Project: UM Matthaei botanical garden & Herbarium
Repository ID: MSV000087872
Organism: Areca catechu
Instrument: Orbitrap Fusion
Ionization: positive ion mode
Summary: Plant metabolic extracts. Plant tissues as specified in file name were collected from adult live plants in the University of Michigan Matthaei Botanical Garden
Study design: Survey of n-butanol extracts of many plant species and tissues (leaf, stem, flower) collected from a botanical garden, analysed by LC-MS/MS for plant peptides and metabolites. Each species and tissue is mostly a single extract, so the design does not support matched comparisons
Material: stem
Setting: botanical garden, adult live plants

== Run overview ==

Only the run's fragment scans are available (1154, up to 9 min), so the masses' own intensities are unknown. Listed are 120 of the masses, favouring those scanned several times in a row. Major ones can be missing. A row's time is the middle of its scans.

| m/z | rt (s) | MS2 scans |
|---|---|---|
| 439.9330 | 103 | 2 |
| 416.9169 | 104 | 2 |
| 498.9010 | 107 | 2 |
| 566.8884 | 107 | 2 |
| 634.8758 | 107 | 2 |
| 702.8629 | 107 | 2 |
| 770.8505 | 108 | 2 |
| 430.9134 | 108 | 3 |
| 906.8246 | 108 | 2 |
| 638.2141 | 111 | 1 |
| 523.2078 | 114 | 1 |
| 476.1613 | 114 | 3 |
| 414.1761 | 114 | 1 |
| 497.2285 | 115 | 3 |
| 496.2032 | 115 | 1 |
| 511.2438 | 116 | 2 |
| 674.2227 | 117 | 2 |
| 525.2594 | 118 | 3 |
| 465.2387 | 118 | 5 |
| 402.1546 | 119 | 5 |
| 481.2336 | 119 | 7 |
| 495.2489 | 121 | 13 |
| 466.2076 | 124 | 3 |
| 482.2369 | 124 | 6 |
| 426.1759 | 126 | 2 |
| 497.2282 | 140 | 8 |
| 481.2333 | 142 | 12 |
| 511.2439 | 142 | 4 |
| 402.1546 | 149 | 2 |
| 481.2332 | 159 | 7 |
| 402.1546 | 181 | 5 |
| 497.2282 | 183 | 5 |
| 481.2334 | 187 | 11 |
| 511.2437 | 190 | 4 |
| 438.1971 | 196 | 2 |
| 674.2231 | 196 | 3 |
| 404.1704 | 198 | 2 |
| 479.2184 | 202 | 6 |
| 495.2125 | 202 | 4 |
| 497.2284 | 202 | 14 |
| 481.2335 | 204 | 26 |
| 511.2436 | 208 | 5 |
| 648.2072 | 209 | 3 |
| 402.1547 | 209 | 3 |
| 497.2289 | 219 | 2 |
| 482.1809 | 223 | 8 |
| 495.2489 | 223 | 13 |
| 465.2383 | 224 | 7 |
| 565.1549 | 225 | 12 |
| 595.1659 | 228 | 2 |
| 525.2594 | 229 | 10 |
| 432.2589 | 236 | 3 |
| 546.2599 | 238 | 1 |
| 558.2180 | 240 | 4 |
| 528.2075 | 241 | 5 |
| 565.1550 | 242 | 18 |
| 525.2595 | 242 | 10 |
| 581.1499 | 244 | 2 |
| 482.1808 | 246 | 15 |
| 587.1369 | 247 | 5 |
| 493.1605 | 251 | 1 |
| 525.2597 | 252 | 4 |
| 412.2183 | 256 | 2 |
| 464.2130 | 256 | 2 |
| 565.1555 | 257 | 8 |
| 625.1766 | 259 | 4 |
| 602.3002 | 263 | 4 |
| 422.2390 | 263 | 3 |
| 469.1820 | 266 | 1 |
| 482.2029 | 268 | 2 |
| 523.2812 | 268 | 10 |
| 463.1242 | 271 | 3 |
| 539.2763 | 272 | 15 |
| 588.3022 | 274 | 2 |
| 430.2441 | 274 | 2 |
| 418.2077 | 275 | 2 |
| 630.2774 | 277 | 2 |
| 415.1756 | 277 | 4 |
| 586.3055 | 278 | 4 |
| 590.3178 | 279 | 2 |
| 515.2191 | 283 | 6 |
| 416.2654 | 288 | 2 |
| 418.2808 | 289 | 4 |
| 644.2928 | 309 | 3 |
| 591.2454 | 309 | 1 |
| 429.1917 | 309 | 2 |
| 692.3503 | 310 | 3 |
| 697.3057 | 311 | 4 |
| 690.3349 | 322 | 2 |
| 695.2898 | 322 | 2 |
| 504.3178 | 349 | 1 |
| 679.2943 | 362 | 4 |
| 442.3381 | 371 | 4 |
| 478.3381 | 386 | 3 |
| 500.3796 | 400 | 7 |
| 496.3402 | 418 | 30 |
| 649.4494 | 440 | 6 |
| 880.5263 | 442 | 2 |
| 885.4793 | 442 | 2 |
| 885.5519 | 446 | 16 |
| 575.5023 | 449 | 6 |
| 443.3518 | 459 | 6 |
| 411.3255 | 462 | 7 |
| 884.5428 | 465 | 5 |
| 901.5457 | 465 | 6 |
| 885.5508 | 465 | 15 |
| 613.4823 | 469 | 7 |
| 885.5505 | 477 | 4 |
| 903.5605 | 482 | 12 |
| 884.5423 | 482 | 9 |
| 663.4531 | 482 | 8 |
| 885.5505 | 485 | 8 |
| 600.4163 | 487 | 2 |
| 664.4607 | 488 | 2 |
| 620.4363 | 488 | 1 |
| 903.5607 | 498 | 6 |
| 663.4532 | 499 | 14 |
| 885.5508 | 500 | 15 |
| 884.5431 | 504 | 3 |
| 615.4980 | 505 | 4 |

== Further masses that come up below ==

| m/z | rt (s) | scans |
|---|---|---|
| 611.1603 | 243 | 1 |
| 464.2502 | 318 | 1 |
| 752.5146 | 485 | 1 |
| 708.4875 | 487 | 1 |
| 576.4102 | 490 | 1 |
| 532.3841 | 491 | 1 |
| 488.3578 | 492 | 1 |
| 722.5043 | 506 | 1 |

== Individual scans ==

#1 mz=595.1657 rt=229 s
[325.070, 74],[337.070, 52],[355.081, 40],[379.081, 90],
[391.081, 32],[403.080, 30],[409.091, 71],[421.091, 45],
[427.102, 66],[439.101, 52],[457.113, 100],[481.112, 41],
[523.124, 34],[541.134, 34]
Fragment formulas: 457.113 C23H21O10+, 325.070 C18H13O6+. C27H30O15, seen as [M+H]+. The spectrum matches Vicenin 2, O=c1cc(-c2ccc(O)cc2)oc2c(C3OC(CO)C(O)C(O)C3O)c(O)c(C3OC(CO)C(O)C(O)C3O)c(O)c12 (MSI level 2). (Phenylpropanoids and polyketides > Flavonoids)

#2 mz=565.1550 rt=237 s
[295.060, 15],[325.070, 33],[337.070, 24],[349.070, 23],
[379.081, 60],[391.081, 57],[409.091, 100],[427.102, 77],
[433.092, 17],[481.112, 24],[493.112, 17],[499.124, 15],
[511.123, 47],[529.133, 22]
Assigned ions: 511.123 C26H23O11+, 427.102 C22H19O9+, 325.070 C18H13O6+. [M+H]+, C26H28O14, c12oc(-c3ccc(O)cc3)cc(=O)c1c(O)c(C1OCC(O)C(O)C1O)c(O)c2C1OC(CO)C(O)C(O)C1O, Isoschaftoside [level 2] Alternative with the same formula: Schaftoside (O=c1cc(-c2ccc(O)cc2)oc2c(C3OCC(O)C(O)C3O)c(O)c(C3OC(CO)C(O)C(O)C3O)c(O)c12). Compound class: Phenylpropanoids and polyketides > Flavonoids.

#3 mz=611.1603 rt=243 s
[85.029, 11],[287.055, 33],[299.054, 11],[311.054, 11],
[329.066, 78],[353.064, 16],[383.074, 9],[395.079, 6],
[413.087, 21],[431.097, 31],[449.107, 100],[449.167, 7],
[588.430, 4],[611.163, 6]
Level 2: C27H30O16 | [M+H]+ | O=c1cc(-c2ccc(O)c(O)c2)oc2c(C3OC(CO)C(O)C(O)C3OC3OC(CO)C(O)C(O)C3O)c(O)cc(O)c12 A positional isomer or stereoisomer could give the same spectrum.

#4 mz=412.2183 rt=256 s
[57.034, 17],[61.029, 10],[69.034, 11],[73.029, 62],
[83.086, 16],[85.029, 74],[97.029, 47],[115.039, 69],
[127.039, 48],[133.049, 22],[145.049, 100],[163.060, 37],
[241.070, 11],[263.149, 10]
Assigned product ions: 145.049 C6H9O4+, 115.039 C5H7O3+, 85.029 C4H5O2+, 73.029 C3H5O2+. C17H30O10, seen as [M+NH4]+. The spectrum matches 3-Hexenylvicianoside, CCC=CCCOC1OC(COC2OCC(O)C(O)C2O)C(O)C(O)C1O (MSI level 2). No standard was run, so an isomer is possible. (Lipids and lipid-like molecules > Fatty Acyls)

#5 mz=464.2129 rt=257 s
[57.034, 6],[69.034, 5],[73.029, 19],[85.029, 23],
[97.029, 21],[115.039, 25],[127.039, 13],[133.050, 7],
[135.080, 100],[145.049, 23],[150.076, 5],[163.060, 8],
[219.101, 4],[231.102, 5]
Peaks explained: 135.080 C9H11O+, 115.039 C5H7O3+. [M+NH4]+ of C20H30O11; a weak lead is COc1ccc(CCOC2OC(COC3OC(CO)C(O)C3O)C(O)C(O)C2O)cc1 or something close to it. Confidence 0.51. Likely class: Organooxygen compounds.
Ranked candidates for C20H30O11 [M+NH4]+:
COc1ccc(CCOC2OC(COC3OC(CO)C(O)C3O)C(O)C(O)C2O)cc1 0.36
COc1ccc(CCOC2OC(COC3OCC(O)C(O)C3O)C(O)C(O)C2O)cc1 0.04
not listed 0.60

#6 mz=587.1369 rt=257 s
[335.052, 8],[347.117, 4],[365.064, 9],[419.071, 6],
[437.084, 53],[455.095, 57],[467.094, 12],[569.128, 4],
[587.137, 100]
This mass peaks at the same time as that of scan 2, and the two masses fit one molecule, C26H28O14, as [M+H]+ there and [M+Na]+ here. Going by this scan only: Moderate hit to Isovitexin 2''-O-arabinoside, O=c1cc(-c2ccc(O)cc2)oc2cc(O)c(C3OC(CO)C(O)C(O)C3OC3OCC(O)C(O)C3O)c(O)c12; C26H28O14 as [M+Na]+. The formula is firmer than the structure. Compound class: Phenylpropanoids and polyketides / Flavonoids.

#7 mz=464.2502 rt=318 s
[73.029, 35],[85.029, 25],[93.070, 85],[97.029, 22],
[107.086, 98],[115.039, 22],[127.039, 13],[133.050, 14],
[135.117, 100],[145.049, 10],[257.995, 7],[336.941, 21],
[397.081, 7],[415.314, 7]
[M+NH4]+ of C21H34O10; a weak lead is CC1(C)C2CC=C(COC3OC(COC4OCC(O)C(O)C4O)C(O)C(O)C3O)C1C2 or something close to it. Confidence 0.61. Likely class: Prenol lipids.

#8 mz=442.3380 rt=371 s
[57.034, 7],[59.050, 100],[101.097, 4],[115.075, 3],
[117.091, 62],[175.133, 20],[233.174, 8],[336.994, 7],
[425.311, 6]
[M+NH4]+ of C21H44O8, probably PPG (7), CC(O)COC(C)COC(C)COC(C)COC(C)COC(C)COC(C)CO. Confidence 0.86. Likely class: Organooxygen compounds.
Ranked candidates for C21H44O8 [M+NH4]+:
PPG (7), CC(O)COC(C)COC(C)COC(C)COC(C)COC(C)COC(C)CO 0.86
CC(O)COCC(C)OCC(C)OCC(C)OCC(C)OCC(C)OCC(C)O 0.03
not listed 0.11

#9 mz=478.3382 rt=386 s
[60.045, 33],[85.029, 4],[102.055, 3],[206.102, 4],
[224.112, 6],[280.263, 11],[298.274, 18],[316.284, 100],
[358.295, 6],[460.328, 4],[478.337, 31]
Mass differences fit C6H10O5 to 316.284, C6H12O6 to 298.274. Tentatively the lipid HexCer 18:0;O2 (C24H47NO8, [M+H]+). Confidence 0.62.

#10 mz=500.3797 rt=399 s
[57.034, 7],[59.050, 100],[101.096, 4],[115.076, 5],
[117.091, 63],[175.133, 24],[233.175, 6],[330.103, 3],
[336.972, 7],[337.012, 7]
Fragments: 175.133 C9H19O3+, 117.091 C6H13O2+, 59.050 C3H7O+. [M+NH4]+ of C24H50O9, probably PPG (8), CC(O)COC(C)COC(C)COC(C)COC(C)COC(C)COC(C)COC(C)CO. Confidence 0.72. Likely class: Organooxygen compounds.
Ranked candidates for C24H50O9 [M+NH4]+:
PPG (8), CC(O)COC(C)COC(C)COC(C)COC(C)COC(C)COC(C)COC(C)CO 0.72
CC(O)COC(C)COC(C)COC(C)COCC(C)OCC(C)OCC(C)OCC(C)O 0.06
not listed 0.22

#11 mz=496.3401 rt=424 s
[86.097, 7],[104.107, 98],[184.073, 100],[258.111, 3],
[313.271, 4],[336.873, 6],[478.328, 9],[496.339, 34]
Lipid: LPC 16:0 (C24H50NO7P, [M+H]+).

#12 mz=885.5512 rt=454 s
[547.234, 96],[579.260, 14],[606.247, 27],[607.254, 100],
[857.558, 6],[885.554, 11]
[M+H]+ of C55H72N4O6; a weak lead is Pheophytin-b, C=Cc1c(C)c2cc3nc(c4c5[nH]c(cc6nc(cc1[nH]2)C(C=O)=C6CC)c(C)c5C(=O)C4C(=O)OC)C(CCC(=O)OCC=C(C)CCCC(C)CCCC(C)CCCC(C)C)C3C or something close to it. Confidence 0.67. Likely class: Tetrapyrroles and derivatives.

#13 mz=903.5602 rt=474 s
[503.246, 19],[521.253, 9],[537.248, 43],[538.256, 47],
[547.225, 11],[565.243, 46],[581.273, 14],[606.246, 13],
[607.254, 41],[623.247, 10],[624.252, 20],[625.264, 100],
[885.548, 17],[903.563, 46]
Mass differences fit H2O to 885.548. [M+H]+ of C55H74N4O7; a weak lead is C=Cc1c(C)c2cc3nc(c4c5nc(cc6[nH]c(cc1[nH]2)c(C)c6CC)C(C)=C5C(=O)OC4(O)C(=O)OC)C(CCC(=O)OCC=C(C)CCCC(C)CCCC(C)CCCC(C)C)C3C or something close to it. Confidence 0.62. Likely class: Tetrapyrroles and derivatives.

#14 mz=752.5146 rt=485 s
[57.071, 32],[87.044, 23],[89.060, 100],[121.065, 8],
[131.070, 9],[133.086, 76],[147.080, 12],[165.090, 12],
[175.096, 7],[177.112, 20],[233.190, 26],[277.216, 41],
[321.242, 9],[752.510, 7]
[M+NH4]+ of C38H70O13, probably CC(C)(C)CC(C)(C)c1ccc(OCCOCCOCCOCCOCCOCCOCCOCCOCCOCCOCCOCCO)cc1. Confidence 0.74. Likely class: Benzene and substituted derivatives.
Ranked candidates for C38H70O13 [M+NH4]+:
CC(C)(C)CC(C)(C)c1ccc(OCCOCCOCCOCCOCCOCCOCCOCCOCCOCCOCCOCCO)cc1 0.74
CCCCCCCCc1ccc(OCCOCCOCCOCCOCCOCCOCCOCCOCCOCCOCCOCCO)cc1 0.04
not listed 0.22

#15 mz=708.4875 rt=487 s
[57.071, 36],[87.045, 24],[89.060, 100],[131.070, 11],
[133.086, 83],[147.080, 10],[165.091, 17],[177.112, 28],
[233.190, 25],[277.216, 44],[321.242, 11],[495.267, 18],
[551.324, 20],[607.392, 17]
[M+NH4]+ of C36H66O12, probably Octoxynol-11, CC(C)(C)CC(C)(C)c1ccc(OCCOCCOCCOCCOCCOCCOCCOCCOCCOCCOCCO)cc1. Confidence 0.73. Likely class: Benzene and substituted derivatives.
Ranked candidates for C36H66O12 [M+NH4]+:
Octoxynol-11, CC(C)(C)CC(C)(C)c1ccc(OCCOCCOCCOCCOCCOCCOCCOCCOCCOCCOCCO)cc1 0.73
CCCCCCCCc1ccc(OCCOCCOCCOCCOCCOCCOCCOCCOCCOCCOCCO)cc1 0.03
not listed 0.24

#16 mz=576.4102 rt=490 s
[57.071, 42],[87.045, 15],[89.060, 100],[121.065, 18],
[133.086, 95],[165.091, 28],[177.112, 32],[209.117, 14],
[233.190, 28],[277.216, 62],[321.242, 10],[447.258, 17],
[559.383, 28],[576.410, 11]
Mass differences fit NH3 to 559.383. [M+NH4]+ of C30H54O9; best candidate, uncertain: Anapoe-X-114, CC(C)(C)CC(C)(C)c1ccc(OCCOCCOCCOCCOCCOCCOCCOCCO)cc1. Confidence 0.54.
Ranked candidates for C30H54O9 [M+NH4]+:
Anapoe-X-114, CC(C)(C)CC(C)(C)c1ccc(OCCOCCOCCOCCOCCOCCOCCOCCO)cc1 0.54
CCCCCCCCc1ccc(OCCOCCOCCOCCOCCOCCOCCOCCO)cc1 0.11
not listed 0.35

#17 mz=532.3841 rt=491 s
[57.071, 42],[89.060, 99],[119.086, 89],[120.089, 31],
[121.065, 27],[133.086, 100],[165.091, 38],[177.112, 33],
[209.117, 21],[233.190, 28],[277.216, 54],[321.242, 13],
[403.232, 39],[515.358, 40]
Mass differences fit NH3 to 515.358. [M+NH4]+ of C28H50O8, probably CC(C)(C)CC(C)(C)c1ccc(OCCOCCOCCOCCOCCOCCOCCO)cc1. Confidence 0.78. Likely class: Benzene and substituted derivatives.
Ranked candidates for C28H50O8 [M+NH4]+:
CC(C)(C)CC(C)(C)c1ccc(OCCOCCOCCOCCOCCOCCOCCO)cc1 0.78
not listed 0.22

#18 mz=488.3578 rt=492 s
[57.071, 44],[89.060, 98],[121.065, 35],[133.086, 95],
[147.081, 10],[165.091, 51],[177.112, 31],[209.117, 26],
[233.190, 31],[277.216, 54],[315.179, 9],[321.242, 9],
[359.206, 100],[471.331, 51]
Mass differences fit NH3 to 471.331. [M+NH4]+ of C26H46O7, probably CC(C)(C)CC(C)(C)c1ccc(OCCOCCOCCOCCOCCOCCO)cc1. Confidence 0.78. Likely class: Benzene and substituted derivatives.
Ranked candidates for C26H46O7 [M+NH4]+:
CC(C)(C)CC(C)(C)c1ccc(OCCOCCOCCOCCOCCOCCO)cc1 0.78
not listed 0.22

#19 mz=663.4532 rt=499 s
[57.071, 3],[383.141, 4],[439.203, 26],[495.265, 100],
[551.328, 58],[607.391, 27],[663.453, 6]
[M+H]+ of Tris(2,4-di-tert-butylphenyl)phosphate (C42H63O4P); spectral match. CC(C)(C)c1ccc(OP(=O)(Oc2ccc(C(C)(C)C)cc2C(C)(C)C)Oc2ccc(C(C)(C)C)cc2C(C)(C)C)c(C(C)(C)C)c1

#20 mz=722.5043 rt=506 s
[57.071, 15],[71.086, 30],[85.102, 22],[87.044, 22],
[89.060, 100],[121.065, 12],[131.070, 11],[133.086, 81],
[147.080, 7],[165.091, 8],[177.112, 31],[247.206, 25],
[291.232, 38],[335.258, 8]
Fragments: 291.232 C19H31O2+, 177.112 C8H17O4+, 133.086 C6H13O3+, 89.060 C4H9O2+. [M+NH4]+ of C37H68O12; a weak lead is CCCCCCCCCc1ccc(OCCOCCOCCOCCOCCOCCOCCOCCOCCOCCOCCO)cc1 or something close to it. Confidence 0.52.
Ranked candidates for C37H68O12 [M+NH4]+:
CCCCCCCCCc1ccc(OCCOCCOCCOCCOCCOCCOCCOCCOCCOCCOCCO)cc1 0.37
CCCCCCC(C)(C)c1ccc(OCCOCCOCCOCCOCCOCCOCCOCCOCCOCCOCCO)cc1 0.11
CCC(C)CCC(CC)c1ccc(OCCOCCOCCOCCOCCOCCOCCOCCOCCOCCOCCO)cc1 0.06
not listed 0.46

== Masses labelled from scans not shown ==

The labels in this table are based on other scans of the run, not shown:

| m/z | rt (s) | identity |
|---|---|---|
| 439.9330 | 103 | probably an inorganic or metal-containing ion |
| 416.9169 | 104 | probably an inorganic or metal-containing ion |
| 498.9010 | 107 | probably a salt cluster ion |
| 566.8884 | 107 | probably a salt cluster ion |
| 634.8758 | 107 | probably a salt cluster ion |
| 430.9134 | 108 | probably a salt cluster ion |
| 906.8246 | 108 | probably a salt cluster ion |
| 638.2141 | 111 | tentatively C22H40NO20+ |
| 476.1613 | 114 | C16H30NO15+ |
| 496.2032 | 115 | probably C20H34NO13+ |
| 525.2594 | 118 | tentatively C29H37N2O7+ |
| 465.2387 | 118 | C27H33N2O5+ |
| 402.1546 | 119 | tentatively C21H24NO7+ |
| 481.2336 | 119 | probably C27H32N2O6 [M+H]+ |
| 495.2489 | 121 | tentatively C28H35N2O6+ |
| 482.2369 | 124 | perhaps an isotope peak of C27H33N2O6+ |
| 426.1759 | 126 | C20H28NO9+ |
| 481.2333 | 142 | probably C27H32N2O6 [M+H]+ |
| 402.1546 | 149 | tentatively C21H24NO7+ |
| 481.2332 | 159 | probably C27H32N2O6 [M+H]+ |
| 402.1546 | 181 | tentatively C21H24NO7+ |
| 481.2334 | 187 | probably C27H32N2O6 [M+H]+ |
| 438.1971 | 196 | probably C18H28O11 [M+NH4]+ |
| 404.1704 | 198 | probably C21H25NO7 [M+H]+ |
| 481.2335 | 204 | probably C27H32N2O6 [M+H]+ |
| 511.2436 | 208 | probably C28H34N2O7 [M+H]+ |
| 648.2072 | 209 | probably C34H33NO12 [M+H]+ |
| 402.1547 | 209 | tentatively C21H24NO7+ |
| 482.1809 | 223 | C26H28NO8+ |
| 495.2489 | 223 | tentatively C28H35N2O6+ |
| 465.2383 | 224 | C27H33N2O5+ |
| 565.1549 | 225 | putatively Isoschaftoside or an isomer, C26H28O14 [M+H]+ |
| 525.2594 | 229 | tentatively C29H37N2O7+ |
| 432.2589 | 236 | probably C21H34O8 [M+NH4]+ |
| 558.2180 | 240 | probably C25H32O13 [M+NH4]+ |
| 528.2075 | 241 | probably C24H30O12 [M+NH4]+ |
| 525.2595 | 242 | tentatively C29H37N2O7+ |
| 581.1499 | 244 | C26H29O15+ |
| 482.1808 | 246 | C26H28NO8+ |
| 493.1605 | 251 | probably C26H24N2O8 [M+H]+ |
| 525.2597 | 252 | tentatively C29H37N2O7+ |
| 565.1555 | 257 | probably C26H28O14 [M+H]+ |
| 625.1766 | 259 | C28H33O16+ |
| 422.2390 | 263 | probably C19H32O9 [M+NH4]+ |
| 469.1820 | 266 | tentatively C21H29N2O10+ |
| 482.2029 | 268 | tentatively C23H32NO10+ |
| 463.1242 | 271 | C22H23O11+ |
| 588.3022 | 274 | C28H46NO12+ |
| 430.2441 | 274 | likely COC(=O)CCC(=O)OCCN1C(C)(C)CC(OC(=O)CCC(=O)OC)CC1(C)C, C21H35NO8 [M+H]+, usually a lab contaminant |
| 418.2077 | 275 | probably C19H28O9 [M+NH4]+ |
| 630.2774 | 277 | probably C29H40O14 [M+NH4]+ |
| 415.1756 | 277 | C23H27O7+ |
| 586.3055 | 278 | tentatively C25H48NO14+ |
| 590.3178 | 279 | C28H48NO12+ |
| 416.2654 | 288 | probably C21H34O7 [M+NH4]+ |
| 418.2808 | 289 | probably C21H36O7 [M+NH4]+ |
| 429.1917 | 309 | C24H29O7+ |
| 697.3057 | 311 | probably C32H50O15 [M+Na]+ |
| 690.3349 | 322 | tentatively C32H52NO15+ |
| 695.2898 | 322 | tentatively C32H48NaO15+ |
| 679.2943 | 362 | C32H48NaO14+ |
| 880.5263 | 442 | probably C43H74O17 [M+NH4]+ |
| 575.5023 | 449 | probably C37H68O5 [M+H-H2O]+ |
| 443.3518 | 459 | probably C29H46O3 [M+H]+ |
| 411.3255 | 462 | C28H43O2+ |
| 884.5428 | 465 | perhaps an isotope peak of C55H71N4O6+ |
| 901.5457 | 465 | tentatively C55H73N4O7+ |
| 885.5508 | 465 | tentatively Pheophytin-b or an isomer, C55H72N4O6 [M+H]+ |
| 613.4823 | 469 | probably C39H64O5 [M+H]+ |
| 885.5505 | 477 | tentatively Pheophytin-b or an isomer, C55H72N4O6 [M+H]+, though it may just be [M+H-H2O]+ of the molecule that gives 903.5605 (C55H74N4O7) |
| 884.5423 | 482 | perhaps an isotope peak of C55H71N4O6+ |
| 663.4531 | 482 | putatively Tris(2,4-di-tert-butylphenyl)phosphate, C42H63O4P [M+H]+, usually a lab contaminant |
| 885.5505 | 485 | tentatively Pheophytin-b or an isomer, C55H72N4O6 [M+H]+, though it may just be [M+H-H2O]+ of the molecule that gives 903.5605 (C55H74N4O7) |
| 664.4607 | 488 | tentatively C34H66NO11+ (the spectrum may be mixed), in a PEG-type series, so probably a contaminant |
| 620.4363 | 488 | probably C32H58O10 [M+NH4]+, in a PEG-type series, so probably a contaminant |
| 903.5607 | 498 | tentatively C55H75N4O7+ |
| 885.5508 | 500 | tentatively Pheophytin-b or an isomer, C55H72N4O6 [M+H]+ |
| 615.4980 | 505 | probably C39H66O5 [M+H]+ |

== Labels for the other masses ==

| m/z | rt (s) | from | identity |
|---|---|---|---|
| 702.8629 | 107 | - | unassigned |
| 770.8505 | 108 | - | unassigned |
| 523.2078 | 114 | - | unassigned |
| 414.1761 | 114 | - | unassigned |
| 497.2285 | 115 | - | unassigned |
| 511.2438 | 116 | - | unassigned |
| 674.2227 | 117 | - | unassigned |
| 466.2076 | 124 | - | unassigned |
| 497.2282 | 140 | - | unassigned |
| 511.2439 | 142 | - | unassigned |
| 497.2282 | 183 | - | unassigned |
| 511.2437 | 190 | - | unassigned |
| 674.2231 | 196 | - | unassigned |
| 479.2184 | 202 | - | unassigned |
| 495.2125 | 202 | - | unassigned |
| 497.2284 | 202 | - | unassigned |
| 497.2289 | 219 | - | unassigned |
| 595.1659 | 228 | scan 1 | putatively Vicenin 2, C27H30O15 [M+H]+ |
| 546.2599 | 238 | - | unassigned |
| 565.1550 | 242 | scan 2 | putatively Isoschaftoside or an isomer, C26H28O14 [M+H]+ |
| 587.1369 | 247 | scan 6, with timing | tentatively Isovitexin 2''-O-arabinoside or an isomer, C26H28O14 [M+Na]+, though it may just be [M+Na]+ of the molecule that gives 565.1550 (putatively Isoschaftoside or an isomer) |
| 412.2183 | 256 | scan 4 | putatively 3-Hexenylvicianoside or an isomer, C17H30O10 [M+NH4]+ |
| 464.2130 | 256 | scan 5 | tentatively COc1ccc(CCOC2OC(COC3OC(CO)C(O)C3O)C(O)C(O)C2O)cc1 or an isomer, C20H30O11 [M+NH4]+ |
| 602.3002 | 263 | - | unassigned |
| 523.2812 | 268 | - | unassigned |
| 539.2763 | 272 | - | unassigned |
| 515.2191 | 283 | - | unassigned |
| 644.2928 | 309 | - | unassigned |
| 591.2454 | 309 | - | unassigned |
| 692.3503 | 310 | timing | probably [M+NH4]+ of the molecule that gives 697.3057 (C32H50O15) |
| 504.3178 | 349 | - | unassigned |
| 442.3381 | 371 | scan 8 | likely PPG (7), C21H44O8 [M+NH4]+, usually a lab contaminant |
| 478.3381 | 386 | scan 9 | tentatively HexCer 18:0;O2, C24H47NO8 [M+H]+ |
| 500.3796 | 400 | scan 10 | likely PPG (8), C24H50O9 [M+NH4]+, usually a lab contaminant |
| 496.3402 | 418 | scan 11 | LPC 16:0, C24H50NO7P [M+H]+ |
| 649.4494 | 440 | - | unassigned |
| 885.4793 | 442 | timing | probably [M+Na]+ of the molecule that gives 880.5263 (C43H74O17) |
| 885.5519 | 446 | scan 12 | tentatively Pheophytin-b or an isomer, C55H72N4O6 [M+H]+ |
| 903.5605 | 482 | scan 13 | tentatively C=Cc1c(C)c2cc3nc(c4c5nc(cc6[nH]c(cc1[nH]2)c(C)c6CC)C(C)=C5C(=O)OC4(O)C(=O)OC)C(CCC(=O)OCC=C(C)CCCC(C)CCCC(C)CCCC(C)C)C3C or an isomer, C55H74N4O7 [M+H]+ |
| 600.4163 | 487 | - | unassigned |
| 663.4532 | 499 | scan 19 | putatively Tris(2,4-di-tert-butylphenyl)phosphate, C42H63O4P [M+H]+, usually a lab contaminant |
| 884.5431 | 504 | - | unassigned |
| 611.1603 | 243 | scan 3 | putatively O=c1cc(-c2ccc(O)c(O)c2)oc2c(C3OC(CO)C(O)C(O)C3OC3OC(CO)C(O)C(O)C3O)c(O)cc(O)c12 or an isomer, C27H30O16 [M+H]+ |
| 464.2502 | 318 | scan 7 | tentatively CC1(C)C2CC=C(COC3OC(COC4OCC(O)C(O)C4O)C(O)C(O)C3O)C1C2 or an isomer, C21H34O10 [M+NH4]+ |
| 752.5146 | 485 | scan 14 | likely CC(C)(C)CC(C)(C)c1ccc(OCCOCCOCCOCCOCCOCCOCCOCCOCCOCCOCCOCCO)cc1, C38H70O13 [M+NH4]+, usually a lab contaminant |
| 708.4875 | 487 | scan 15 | likely Octoxynol-11, C36H66O12 [M+NH4]+, usually a lab contaminant |
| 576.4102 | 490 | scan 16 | tentatively Anapoe-X-114, C30H54O9 [M+NH4]+, usually a lab contaminant |
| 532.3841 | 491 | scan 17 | likely CC(C)(C)CC(C)(C)c1ccc(OCCOCCOCCOCCOCCOCCOCCO)cc1, C28H50O8 [M+NH4]+, usually a lab contaminant |
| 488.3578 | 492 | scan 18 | likely CC(C)(C)CC(C)(C)c1ccc(OCCOCCOCCOCCOCCOCCO)cc1, C26H46O7 [M+NH4]+, usually a lab contaminant |
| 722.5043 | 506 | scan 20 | tentatively CCCCCCCCCc1ccc(OCCOCCOCCOCCOCCOCCOCCOCCOCCOCCOCCO)cc1 or an isomer, C37H68O12 [M+NH4]+, usually a lab contaminant |

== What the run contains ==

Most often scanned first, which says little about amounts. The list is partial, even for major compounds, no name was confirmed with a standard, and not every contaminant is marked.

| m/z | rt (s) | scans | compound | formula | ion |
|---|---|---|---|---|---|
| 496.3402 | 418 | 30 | LPC 16:0 | C24H50NO7P | [M+H]+ |
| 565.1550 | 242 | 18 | putatively Isoschaftoside or an isomer | C26H28O14 | [M+H]+ |
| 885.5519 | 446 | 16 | tentatively Pheophytin-b or an isomer | C55H72N4O6 | [M+H]+ |
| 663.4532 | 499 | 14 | putatively Tris(2,4-di-tert-butylphenyl)phosphate, usually a lab contaminant | C42H63O4P | [M+H]+ |
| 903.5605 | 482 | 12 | tentatively C=Cc1c(C)c2cc3nc(c4c5nc(cc6[nH]c(cc1[nH]2)c(C)c6CC)C(C)=C5C(=O)OC4(O)C(=O)OC)C(CCC(=O)OCC=C(C)CCCC(C)CCCC(C)CCCC(C)C)C3C or an isomer | C55H74N4O7 | [M+H]+ |
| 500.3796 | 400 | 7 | likely PPG (8), usually a lab contaminant | C24H50O9 | [M+NH4]+ |
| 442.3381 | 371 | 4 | likely PPG (7), usually a lab contaminant | C21H44O8 | [M+NH4]+ |
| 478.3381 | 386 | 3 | tentatively HexCer 18:0;O2 | C24H47NO8 | [M+H]+ |
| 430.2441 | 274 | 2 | likely COC(=O)CCC(=O)OCCN1C(C)(C)CC(OC(=O)CCC(=O)OC)CC1(C)C, usually a lab contaminant | C21H35NO8 | [M+H]+ |
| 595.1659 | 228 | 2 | putatively Vicenin 2 | C27H30O15 | [M+H]+ |
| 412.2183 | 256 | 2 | putatively 3-Hexenylvicianoside or an isomer | C17H30O10 | [M+NH4]+ |
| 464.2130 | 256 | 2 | tentatively COc1ccc(CCOC2OC(COC3OC(CO)C(O)C3O)C(O)C(O)C2O)cc1 or an isomer | C20H30O11 | [M+NH4]+ |
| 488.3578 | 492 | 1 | likely CC(C)(C)CC(C)(C)c1ccc(OCCOCCOCCOCCOCCOCCO)cc1, usually a lab contaminant | C26H46O7 | [M+NH4]+ |
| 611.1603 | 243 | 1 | putatively O=c1cc(-c2ccc(O)c(O)c2)oc2c(C3OC(CO)C(O)C(O)C3OC3OC(CO)C(O)C(O)C3O)c(O)cc(O)c12 or an isomer | C27H30O16 | [M+H]+ |
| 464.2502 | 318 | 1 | tentatively CC1(C)C2CC=C(COC3OC(COC4OCC(O)C(O)C4O)C(O)C(O)C3O)C1C2 or an isomer | C21H34O10 | [M+NH4]+ |
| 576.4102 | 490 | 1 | tentatively Anapoe-X-114, usually a lab contaminant | C30H54O9 | [M+NH4]+ |
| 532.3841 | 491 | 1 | likely CC(C)(C)CC(C)(C)c1ccc(OCCOCCOCCOCCOCCOCCOCCO)cc1, usually a lab contaminant | C28H50O8 | [M+NH4]+ |
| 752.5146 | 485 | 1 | likely CC(C)(C)CC(C)(C)c1ccc(OCCOCCOCCOCCOCCOCCOCCOCCOCCOCCOCCOCCO)cc1, usually a lab contaminant | C38H70O13 | [M+NH4]+ |
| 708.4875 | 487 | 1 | likely Octoxynol-11, usually a lab contaminant | C36H66O12 | [M+NH4]+ |
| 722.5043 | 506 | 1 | tentatively CCCCCCCCCc1ccc(OCCOCCOCCOCCOCCOCCOCCOCCOCCOCCOCCO)cc1 or an isomer, usually a lab contaminant | C37H68O12 | [M+NH4]+ |